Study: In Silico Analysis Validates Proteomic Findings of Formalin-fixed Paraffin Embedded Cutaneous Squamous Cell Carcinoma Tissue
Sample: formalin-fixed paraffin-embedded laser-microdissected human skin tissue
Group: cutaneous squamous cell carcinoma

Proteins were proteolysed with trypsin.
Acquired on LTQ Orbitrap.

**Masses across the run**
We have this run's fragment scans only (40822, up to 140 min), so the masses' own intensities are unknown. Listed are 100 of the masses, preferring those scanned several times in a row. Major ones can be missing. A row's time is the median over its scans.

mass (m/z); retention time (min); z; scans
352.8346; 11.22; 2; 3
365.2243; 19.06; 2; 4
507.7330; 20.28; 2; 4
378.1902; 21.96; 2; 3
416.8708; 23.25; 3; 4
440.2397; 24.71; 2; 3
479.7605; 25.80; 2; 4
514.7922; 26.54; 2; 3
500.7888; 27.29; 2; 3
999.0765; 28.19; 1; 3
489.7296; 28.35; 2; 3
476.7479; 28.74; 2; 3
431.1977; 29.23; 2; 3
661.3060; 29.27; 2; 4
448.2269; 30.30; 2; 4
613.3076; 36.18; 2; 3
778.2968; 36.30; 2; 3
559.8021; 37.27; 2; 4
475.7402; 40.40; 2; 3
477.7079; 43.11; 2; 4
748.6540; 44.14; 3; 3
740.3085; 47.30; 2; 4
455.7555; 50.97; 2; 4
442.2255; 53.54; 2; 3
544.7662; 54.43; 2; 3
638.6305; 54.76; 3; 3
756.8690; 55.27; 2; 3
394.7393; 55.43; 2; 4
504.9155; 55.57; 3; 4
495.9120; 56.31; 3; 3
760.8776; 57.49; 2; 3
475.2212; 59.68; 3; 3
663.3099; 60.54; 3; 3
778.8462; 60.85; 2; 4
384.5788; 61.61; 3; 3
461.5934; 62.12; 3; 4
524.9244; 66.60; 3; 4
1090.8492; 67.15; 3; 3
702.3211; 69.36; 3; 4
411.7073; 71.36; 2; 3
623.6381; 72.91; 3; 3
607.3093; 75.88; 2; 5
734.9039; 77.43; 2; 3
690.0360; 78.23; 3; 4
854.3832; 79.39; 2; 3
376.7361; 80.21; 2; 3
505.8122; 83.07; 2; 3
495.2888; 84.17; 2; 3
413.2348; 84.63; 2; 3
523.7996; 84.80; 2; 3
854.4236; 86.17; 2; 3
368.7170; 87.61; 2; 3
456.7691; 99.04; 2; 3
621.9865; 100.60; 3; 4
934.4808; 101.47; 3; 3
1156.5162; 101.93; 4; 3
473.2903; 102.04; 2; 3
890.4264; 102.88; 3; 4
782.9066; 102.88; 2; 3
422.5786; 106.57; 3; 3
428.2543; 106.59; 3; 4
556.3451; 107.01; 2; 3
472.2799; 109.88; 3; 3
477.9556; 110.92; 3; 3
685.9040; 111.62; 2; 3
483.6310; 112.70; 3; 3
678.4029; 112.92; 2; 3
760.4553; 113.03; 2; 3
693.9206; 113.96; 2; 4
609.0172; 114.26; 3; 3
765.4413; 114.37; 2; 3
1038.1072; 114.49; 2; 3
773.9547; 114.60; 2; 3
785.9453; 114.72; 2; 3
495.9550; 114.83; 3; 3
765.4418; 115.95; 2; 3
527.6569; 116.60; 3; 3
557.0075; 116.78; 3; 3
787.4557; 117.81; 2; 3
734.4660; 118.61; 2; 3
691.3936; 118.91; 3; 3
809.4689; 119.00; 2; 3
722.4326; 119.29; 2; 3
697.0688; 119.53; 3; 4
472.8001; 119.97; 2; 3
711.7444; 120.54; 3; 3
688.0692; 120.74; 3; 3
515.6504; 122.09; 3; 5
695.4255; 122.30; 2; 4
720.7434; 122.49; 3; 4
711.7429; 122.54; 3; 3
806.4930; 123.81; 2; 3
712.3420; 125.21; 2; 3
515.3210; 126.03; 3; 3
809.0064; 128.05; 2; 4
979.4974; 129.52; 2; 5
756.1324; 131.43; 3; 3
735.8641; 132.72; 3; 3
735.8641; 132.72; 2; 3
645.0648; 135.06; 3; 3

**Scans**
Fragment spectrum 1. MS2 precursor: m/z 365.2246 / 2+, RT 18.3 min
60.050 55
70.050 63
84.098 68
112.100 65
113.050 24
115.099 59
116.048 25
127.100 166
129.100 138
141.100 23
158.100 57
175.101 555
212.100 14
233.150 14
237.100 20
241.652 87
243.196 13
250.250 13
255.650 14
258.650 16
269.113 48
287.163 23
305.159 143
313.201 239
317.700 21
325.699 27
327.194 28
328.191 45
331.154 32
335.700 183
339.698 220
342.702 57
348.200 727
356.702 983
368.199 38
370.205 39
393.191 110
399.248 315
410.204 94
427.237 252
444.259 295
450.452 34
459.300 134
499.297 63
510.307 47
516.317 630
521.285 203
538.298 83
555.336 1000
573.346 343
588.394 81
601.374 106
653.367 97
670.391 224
Rank 1: RGGVGKR (prob. 0.98)
From: Isoform 4 of Acyl-CoA-binding protein (DBI, P07108-4) (or a close relative)
Fragment annotation: [(410.204, "b5-NH3"), (427.237, "b5"), (459.300, "y4"), (499.297, "y5-NH3"), (516.317, "y5"), (538.298, "b6-NH3"), (555.336, "b6"), (573.346, "y6")]

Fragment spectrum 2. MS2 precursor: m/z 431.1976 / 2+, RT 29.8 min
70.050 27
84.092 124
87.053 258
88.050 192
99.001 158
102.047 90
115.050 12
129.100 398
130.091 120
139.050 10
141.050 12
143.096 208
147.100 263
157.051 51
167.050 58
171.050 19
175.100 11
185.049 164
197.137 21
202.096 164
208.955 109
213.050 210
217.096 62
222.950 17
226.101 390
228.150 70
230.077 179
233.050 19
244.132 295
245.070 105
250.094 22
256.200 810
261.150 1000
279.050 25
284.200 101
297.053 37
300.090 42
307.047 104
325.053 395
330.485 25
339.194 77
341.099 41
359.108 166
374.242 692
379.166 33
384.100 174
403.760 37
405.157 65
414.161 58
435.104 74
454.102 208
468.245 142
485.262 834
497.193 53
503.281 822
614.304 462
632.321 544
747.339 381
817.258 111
Rank 1: NDEELNK (prob. 0.95)
From: Histone H2A type 1-C (H2AC6, Q93077) (or a close relative)
Fragment annotation: [(213.050, "b2-NH3"), (230.077, "b2"), (244.132, "y2-NH3"), (374.242, "y3"), (503.281, "y4"), (614.304, "y5-H2O"), (632.321, "y5"), (747.339, "y6")]

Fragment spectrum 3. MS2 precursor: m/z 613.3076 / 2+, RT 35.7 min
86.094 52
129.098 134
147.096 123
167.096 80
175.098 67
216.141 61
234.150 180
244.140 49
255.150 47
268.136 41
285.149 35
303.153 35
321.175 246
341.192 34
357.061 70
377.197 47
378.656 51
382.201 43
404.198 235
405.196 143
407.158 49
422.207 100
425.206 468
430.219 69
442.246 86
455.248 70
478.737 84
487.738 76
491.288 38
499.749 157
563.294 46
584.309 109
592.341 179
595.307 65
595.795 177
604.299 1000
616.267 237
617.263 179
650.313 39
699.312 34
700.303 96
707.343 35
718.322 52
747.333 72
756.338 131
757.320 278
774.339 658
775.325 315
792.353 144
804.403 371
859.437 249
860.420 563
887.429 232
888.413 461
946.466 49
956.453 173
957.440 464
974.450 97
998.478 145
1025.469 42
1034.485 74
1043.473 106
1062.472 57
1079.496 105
Rank 1: QVH[+57.0215]PDTGISSK (prob. 0.90)
From: Histone H2B type 1-D (H2BC5, P58876) (or a close relative)
Fragment annotation: [(86.094, "immonium L/I"), (321.175, "y3"), (404.198, "b3-H2O"), (405.196, "b3-NH3"), (422.207, "b3"), (487.738, "b9-H2O++"), (491.288, "y5"), (499.749, "y9++"), (592.341, "y6"), (604.299, "prec-H2O++"), (616.267, "b5-H2O"), (617.263, "b5-NH3"), (707.343, "y7"), (718.322, "b6-NH3"), (774.339, "b7-H2O"), (775.325, "b7-NH3"), (792.353, "b7"), (804.403, "y8"), (887.429, "b8-H2O"), (888.413, "b8-NH3"), (974.450, "b9-H2O"), (998.478, "y9"), (1062.472, "b10-NH3"), (1079.496, "b10")]

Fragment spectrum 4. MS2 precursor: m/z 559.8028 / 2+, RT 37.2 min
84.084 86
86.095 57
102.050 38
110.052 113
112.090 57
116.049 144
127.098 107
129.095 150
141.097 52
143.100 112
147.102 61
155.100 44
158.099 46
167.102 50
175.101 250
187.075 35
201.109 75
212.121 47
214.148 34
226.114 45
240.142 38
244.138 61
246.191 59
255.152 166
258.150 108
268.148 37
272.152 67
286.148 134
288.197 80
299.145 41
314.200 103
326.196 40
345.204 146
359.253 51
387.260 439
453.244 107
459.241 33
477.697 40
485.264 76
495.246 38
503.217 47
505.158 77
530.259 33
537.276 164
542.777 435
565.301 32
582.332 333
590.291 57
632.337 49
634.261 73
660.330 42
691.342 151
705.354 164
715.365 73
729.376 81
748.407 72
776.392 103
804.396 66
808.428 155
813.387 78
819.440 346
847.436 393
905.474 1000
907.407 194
Rank 1: [+57.0215]-RPPEPAAAPR (prob. 0.80)
From: Fibulin-2 (FBLN2, P98095), if the peptide is right
Fragment annotation: [(453.244, "y9++"), (537.276, "b4"), (565.301, "y6-NH3"), (582.332, "y6"), (705.354, "b6"), (748.407, "a7"), (776.392, "b7"), (808.428, "y8"), (819.440, "a8"), (847.436, "b8"), (905.474, "y9")]

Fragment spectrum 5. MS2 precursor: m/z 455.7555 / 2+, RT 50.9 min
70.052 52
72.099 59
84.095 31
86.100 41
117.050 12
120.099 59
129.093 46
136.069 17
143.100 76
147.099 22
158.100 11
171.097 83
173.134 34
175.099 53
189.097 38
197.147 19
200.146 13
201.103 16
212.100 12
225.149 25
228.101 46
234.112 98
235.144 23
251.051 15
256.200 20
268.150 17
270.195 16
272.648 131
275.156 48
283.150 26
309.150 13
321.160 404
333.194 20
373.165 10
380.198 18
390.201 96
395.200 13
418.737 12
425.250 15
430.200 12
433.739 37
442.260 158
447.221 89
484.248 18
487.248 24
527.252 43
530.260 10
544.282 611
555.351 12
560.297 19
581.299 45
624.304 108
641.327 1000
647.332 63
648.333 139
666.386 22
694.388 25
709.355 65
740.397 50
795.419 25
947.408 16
Rank 1: GLVPPNASR (prob. 0.90)
From: Galectin-7 (LGALS7, P47929)
Fragment annotation: [(272.648, "y5++"), (333.194, "y3"), (418.737, "y8-NH3++"), (430.200, "y4-NH3"), (527.252, "y5-NH3"), (544.282, "y5"), (624.304, "y6-NH3"), (641.327, "y6"), (740.397, "y7")]

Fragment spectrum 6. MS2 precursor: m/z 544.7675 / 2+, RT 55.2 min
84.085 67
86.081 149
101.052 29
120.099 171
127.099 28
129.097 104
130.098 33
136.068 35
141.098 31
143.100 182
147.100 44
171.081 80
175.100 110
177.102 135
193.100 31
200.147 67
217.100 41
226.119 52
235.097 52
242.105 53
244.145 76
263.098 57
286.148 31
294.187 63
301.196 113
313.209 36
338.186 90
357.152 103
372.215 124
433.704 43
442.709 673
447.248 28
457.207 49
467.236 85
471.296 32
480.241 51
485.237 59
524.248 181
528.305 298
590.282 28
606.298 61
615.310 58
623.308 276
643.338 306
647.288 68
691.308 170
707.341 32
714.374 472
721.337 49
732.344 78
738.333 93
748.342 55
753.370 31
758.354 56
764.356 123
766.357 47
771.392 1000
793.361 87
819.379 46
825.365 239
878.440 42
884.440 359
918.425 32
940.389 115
Rank 1: GFP[+15.9949]GADGVAGPK (prob. 0.90)
From: Collagen alpha-1(I) chain (COL1A1, P02452)
Fragment annotation: [(177.102, "a2"), (226.119, "internal AGP"), (357.152, "b4-H2O"), (471.296, "y5"), (528.305, "y6"), (643.338, "y7"), (714.374, "y8"), (771.392, "y9"), (884.440, "y10")]

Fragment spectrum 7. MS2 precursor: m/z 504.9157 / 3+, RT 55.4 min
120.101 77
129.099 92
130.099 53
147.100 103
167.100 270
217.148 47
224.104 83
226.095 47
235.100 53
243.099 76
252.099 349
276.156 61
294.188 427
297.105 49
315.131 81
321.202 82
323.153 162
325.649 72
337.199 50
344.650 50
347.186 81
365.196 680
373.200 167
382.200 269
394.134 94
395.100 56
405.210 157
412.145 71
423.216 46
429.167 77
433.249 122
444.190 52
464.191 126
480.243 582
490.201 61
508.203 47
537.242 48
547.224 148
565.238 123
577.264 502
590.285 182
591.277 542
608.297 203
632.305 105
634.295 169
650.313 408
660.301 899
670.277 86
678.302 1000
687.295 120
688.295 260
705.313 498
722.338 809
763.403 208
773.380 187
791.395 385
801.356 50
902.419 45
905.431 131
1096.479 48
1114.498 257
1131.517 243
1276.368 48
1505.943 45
Rank 1: [+57.0215]-LGHPDTLNQGEFK (prob. 0.55); alternatively LGH[+57.0215]PDTLNQGEFK (prob. 0.20)
The fragments leave the site open.
From: Protein S100-A9 (S100A9, P06702), if the peptide is right
Fragment annotation for the leading candidate: [(129.099, "y1-H2O"), (337.199, "a3"), (347.186, "b3-H2O"), (365.196, "b3"), (405.210, "y3-H2O"), (423.216, "y3"), (429.167, "internal NQGE"), (480.243, "y4"), (537.242, "b10-NH3++"), (577.264, "b5"), (590.285, "y5-H2O"), (591.277, "y5-NH3"), (608.297, "y5"), (634.295, "y11-H2O++"), (660.301, "b6-H2O"), (678.302, "b6"), (705.313, "y6-NH3"), (722.338, "y6"), (763.403, "a7"), (773.380, "b7-H2O"), (791.395, "b7"), (905.431, "b8"), (1131.517, "y10-NH3")]

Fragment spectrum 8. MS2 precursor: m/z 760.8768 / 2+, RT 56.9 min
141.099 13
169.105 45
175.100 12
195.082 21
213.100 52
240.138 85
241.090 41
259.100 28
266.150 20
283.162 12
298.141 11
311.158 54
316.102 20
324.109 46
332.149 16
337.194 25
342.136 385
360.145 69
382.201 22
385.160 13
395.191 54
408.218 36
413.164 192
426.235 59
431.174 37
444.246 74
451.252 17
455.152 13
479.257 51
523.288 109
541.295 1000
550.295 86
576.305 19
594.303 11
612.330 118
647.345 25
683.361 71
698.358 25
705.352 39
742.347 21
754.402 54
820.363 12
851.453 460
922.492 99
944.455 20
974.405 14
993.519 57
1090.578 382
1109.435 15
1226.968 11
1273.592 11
Rank 1: [+42.0106]-SETAPAAPAAAPPAEK (prob. 0.99)
From: Histone H1.2 (H1-2, P16403)
Fragment annotation: [(266.150, "internal APP"), (332.149, "a3"), (395.191, "internal PPAE"), (408.218, "internal PAAPA"), (413.164, "b4-H2O"), (426.235, "y9++"), (431.174, "b4"), (444.246, "y4"), (479.257, "internal PAAPAA"), (523.288, "y5-H2O"), (541.295, "y5"), (612.330, "y6"), (683.361, "y7"), (754.402, "y8"), (820.363, "b9-H2O"), (851.453, "y9"), (922.492, "y10"), (993.519, "y11"), (1090.578, "y12")]

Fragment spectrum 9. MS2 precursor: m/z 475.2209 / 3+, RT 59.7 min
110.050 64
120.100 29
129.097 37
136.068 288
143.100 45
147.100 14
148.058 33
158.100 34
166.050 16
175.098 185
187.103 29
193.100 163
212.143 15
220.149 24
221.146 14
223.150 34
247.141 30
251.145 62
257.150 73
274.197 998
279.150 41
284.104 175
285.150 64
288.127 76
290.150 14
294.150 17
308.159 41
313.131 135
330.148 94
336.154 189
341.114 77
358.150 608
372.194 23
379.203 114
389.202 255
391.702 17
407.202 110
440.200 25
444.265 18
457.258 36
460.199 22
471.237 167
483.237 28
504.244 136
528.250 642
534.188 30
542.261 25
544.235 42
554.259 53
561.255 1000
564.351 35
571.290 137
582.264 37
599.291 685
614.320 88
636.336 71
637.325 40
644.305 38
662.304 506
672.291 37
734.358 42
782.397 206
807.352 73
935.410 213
Rank 1: [+57.0215]-YHLGAYTGDDVR (prob. 0.60); alternatively YH[+57.0215]LGAYTGDDVR (prob. 0.15)
The fragments leave the site open.
From: Tryptase beta-2 (TPSB2, P20231) (or a close relative), if the peptide is right
Fragment annotation for the leading candidate: [(193.100, "a1"), (330.148, "a2"), (336.154, "internal AYT"), (358.150, "b2"), (372.194, "y3-NH3"), (440.200, "y8-NH3++"), (471.237, "b3"), (504.244, "y4"), (528.250, "b4"), (544.235, "y5-NH3"), (561.255, "y5"), (599.291, "b5"), (644.305, "y6-H2O"), (662.304, "y6"), (807.352, "y7-H2O"), (935.410, "y9-H2O")]

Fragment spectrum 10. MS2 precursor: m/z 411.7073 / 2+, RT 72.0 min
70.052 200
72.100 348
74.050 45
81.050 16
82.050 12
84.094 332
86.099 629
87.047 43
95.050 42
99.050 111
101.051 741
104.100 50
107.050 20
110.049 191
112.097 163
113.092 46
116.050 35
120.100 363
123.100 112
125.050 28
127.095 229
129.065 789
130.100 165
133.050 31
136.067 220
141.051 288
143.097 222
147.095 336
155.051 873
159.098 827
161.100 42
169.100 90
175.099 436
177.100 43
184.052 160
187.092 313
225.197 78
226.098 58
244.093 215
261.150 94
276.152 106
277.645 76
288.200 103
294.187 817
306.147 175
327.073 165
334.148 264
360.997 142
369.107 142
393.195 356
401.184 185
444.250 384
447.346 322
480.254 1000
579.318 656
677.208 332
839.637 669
Rank 1: GADVWFK (prob. 0.90)
From: Protein S100-A8 (S100A8, P05109)
Fragment annotation: [(129.065, "b2"), (244.093, "b3"), (294.187, "y2"), (401.184, "internal DVW"), (480.254, "y3"), (579.318, "y4")]

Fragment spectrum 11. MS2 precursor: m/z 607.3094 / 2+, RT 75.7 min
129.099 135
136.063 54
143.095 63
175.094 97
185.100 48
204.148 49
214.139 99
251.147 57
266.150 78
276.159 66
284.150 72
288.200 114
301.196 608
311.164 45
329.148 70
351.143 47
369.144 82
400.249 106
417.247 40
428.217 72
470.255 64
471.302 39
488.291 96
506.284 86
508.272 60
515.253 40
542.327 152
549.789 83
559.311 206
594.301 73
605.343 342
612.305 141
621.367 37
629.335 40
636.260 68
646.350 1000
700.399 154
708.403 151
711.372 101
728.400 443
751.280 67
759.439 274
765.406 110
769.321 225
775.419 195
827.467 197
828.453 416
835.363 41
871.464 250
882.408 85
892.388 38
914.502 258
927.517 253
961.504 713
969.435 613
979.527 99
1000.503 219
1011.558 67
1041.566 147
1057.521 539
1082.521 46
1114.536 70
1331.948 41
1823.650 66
Rank 1: DSPSVWAAVPGK (prob. 0.90)
From: Profilin-1 (PFN1, P07737)
Fragment annotation: [(369.144, "b4-H2O"), (400.249, "y4"), (471.302, "y5"), (506.284, "y10++"), (542.327, "y6"), (549.789, "y11++"), (711.372, "y7-NH3"), (728.400, "y7"), (827.467, "y8"), (914.502, "y9"), (1011.558, "y10")]

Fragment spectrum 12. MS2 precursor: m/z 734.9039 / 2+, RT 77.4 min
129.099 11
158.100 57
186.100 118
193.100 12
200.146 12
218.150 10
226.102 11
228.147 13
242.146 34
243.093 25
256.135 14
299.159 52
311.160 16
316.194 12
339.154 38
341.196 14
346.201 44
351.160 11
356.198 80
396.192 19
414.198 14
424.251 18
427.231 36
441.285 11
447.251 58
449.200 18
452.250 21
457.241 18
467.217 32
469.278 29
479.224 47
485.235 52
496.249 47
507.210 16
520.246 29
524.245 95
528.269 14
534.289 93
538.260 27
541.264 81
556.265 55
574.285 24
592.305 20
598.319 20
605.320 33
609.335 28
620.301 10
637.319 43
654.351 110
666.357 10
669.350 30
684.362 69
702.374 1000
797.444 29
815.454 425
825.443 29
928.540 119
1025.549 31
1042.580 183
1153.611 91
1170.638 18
Rank 1: [+57.0215]-GALQNIIPASTGAAK (prob. 0.65)
From: Glyceraldehyde-3-phosphate dehydrogenase (GAPDH, P04406), if the peptide is right
Fragment annotation: [(218.150, "y2"), (242.146, "internal LQ"), (346.201, "y4"), (414.198, "internal PASTG"), (427.231, "b4"), (447.251, "y5"), (485.235, "internal PASTGA"), (524.245, "b5-NH3"), (534.289, "y6"), (541.264, "b5"), (605.320, "y7"), (637.319, "b6-NH3"), (654.351, "b6"), (684.362, "y8-H2O"), (702.374, "y8"), (797.444, "y9-H2O"), (815.454, "y9"), (928.540, "y10"), (1025.549, "y11-NH3"), (1042.580, "y11"), (1153.611, "y12-NH3"), (1170.638, "y12")]

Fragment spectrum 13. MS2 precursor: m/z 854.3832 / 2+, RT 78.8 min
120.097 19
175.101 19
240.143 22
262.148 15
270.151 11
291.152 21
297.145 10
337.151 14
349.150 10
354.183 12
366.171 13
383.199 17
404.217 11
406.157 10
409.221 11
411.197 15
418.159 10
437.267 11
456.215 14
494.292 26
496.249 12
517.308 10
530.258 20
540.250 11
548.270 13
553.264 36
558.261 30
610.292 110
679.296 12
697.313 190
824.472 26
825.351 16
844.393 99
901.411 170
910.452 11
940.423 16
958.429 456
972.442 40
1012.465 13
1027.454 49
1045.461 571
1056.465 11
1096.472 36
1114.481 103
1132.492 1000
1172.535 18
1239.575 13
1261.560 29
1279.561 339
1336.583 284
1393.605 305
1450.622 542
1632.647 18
Rank 1: GSLGGGFSSGGFSGGSFSR (prob. 0.99)
From: Keratin, type I cytoskeletal 10 (KRT10, P13645) (or a close relative)
Fragment annotation: [(262.148, "y2"), (349.150, "internal GGFS"), (409.221, "y3"), (411.197, "b6-H2O"), (496.249, "y4"), (553.264, "y5"), (558.261, "b7-H2O"), (610.292, "y6"), (697.313, "y7"), (844.393, "y8"), (901.411, "y9"), (940.423, "y10-H2O"), (958.429, "y10"), (1027.454, "y11-H2O"), (1045.461, "y11"), (1114.481, "y12-H2O"), (1132.492, "y12"), (1261.560, "y13-H2O"), (1279.561, "y13"), (1336.583, "y14"), (1393.605, "y15"), (1450.622, "y16")]

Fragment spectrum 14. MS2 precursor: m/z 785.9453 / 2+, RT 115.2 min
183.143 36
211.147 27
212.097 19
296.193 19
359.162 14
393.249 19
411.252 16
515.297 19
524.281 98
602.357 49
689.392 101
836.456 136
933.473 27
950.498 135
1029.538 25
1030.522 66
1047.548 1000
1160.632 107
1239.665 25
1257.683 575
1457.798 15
Rank 1: ISLPLPNFSSLNLR (prob. 0.99)
From: Vimentin (VIM, P08670)
Fragment annotation: [(296.193, "b3-H2O"), (393.249, "b4-H2O"), (524.281, "y9++"), (602.357, "y5"), (689.392, "y6"), (836.456, "y7"), (933.473, "y8-NH3"), (950.498, "y8"), (1029.538, "y9-H2O"), (1030.522, "y9-NH3"), (1047.548, "y9"), (1160.632, "y10"), (1239.665, "y11-H2O"), (1257.683, "y11"), (1457.798, "y13")]

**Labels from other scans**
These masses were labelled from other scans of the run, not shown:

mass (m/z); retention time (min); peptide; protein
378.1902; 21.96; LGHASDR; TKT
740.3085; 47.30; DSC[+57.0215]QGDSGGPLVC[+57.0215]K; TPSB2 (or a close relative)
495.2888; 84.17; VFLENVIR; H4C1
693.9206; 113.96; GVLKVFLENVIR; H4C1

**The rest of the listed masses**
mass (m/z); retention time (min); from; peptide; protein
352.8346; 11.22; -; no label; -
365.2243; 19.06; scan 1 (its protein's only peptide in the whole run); RGGVGKR; DBI (or a close relative) (rests on one peptide)
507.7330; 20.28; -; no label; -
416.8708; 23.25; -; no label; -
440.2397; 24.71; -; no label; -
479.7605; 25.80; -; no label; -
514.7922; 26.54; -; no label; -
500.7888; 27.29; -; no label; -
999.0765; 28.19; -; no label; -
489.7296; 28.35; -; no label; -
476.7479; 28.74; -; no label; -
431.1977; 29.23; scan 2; NDEELNK; H2AC6 (or a close relative)
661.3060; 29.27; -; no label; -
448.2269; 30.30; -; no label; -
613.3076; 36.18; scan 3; QVH[+57.0215]PDTGISSK; H2BC5 (or a close relative)
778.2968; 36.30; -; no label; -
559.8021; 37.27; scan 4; [+57.0215]-RPPEPAAAPR (uncertain); FBLN2, if the peptide is right
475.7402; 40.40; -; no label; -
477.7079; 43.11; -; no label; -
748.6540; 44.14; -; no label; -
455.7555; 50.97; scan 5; GLVPPNASR; LGALS7
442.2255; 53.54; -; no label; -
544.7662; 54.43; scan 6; GFP[+15.9949]GADGVAGPK; COL1A1
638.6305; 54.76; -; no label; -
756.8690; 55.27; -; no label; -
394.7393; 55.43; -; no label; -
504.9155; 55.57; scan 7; [+57.0215]-LGHPDTLNQGEFK (uncertain); S100A9, if the peptide is right
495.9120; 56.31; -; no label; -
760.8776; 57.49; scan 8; [+42.0106]-SETAPAAPAAAPPAEK; H1-2
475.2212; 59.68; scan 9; [+57.0215]-YHLGAYTGDDVR (uncertain); TPSB2 (or a close relative), if the peptide is right
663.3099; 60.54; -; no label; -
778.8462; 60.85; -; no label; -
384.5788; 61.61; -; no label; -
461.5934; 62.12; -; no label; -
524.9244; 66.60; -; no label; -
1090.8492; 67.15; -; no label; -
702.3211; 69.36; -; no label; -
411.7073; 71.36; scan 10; GADVWFK; S100A8
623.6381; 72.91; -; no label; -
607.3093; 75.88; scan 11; DSPSVWAAVPGK; PFN1
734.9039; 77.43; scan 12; [+57.0215]-GALQNIIPASTGAAK (uncertain); GAPDH, if the peptide is right
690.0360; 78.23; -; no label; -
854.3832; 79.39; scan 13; GSLGGGFSSGGFSGGSFSR; KRT10 (or a close relative)
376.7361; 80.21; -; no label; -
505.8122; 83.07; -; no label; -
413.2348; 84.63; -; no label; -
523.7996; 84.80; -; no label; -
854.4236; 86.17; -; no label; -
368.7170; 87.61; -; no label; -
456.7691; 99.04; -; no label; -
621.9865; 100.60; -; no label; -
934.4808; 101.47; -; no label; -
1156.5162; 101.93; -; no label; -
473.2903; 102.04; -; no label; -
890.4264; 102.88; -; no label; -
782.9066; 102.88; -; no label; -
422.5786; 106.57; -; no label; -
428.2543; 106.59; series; likely an ethoxylated polymer, one of a series with steps of C2H4O; -
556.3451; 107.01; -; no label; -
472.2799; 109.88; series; likely an ethoxylated polymer, one of a series with steps of C2H4O; -
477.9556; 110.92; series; likely an ethoxylated polymer, one of a series with steps of C2H4O; -
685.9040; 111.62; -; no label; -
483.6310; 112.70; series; likely an ethoxylated polymer, one of a series with steps of C2H4O; -
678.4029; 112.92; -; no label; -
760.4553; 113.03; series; likely an ethoxylated polymer, one of a series with steps of C2H4O; -
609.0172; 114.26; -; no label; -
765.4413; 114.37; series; likely an ethoxylated polymer, one of a series with steps of C2H4O; -
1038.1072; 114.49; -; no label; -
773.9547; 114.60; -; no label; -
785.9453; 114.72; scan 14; ISLPLPNFSSLNLR; VIM
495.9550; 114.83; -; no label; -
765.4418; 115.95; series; likely an ethoxylated polymer, one of a series with steps of C2H4O; -
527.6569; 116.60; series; likely an ethoxylated polymer, one of a series with steps of C2H4O; -
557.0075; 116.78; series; likely an ethoxylated polymer, one of a series with steps of C2H4O; -
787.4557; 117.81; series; likely an ethoxylated polymer, one of a series with steps of C2H4O; -
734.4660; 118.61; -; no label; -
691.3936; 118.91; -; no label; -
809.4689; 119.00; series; likely an ethoxylated polymer, one of a series with steps of C2H4O; -
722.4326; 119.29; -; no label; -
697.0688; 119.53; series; likely an ethoxylated polymer, one of a series with steps of C2H4O; -
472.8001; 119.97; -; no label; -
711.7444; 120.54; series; likely an ethoxylated polymer, one of a series with steps of C2H4O; -
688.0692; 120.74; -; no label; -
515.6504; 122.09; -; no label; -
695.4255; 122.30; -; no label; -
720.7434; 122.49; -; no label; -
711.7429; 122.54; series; likely an ethoxylated polymer, one of a series with steps of C2H4O; -
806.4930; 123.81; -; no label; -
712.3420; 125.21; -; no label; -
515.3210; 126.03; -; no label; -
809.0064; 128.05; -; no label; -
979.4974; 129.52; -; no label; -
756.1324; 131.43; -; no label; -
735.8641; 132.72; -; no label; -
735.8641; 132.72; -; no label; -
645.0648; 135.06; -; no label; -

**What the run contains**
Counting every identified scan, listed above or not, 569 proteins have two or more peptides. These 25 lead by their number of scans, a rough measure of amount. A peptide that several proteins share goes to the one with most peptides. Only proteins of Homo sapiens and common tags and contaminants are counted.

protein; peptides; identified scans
Albumin (ALB, P02768); 53; 161
Collagen alpha-3(VI) chain (COL6A3, P12111); 81; 130
Actin, cytoplasmic 2 (ACTG1, P63261); 29; 83
Vimentin (VIM, P08670); 43; 80
Collagen alpha-1(I) chain (COL1A1, P02452); 34; 72
Keratin, type II cytoskeletal 1 (KRT1, P04264); 29; 64
Protein S100-A9 (S100A9, P06702); 15; 62
Tenascin (TNC, P24821); 41; 53
Plectin (PLEC, Q15149); 46; 51
Filamin-A (FLNA, P21333); 39; 47
Heat shock protein beta-1 (HSPB1, P04792); 16; 46
Filaggrin (FLG, P20930); 30; 42
Lactotransferrin (LTF, P02788); 27; 42
Histone H2B type 1-D (H2BC5, P58876) (or a close relative); 16; 42
Tryptase beta-2 (TPSB2, P20231) (or a close relative); 11; 42
Keratin, type I cytoskeletal 10 (KRT10, P13645); 24; 40
Annexin A2 (ANXA2, P07355); 20; 39
Myosin-9 (MYH9, P35579); 29; 36
Pyruvate kinase PKM (PKM, P14618); 25; 35
Histone H4 (H4C1, P62805); 13; 35
Collagen alpha-1(III) chain (COL3A1, P02461); 22; 34
Collagen alpha-1(VI) chain (COL6A1, P12109); 18; 33
Collagen alpha-2(I) chain (COL1A2, P08123); 23; 32
Keratin, type I cytoskeletal 14 (KRT14, P02533); 18; 32
Protein S100-A8 (S100A8, P05109); 12; 32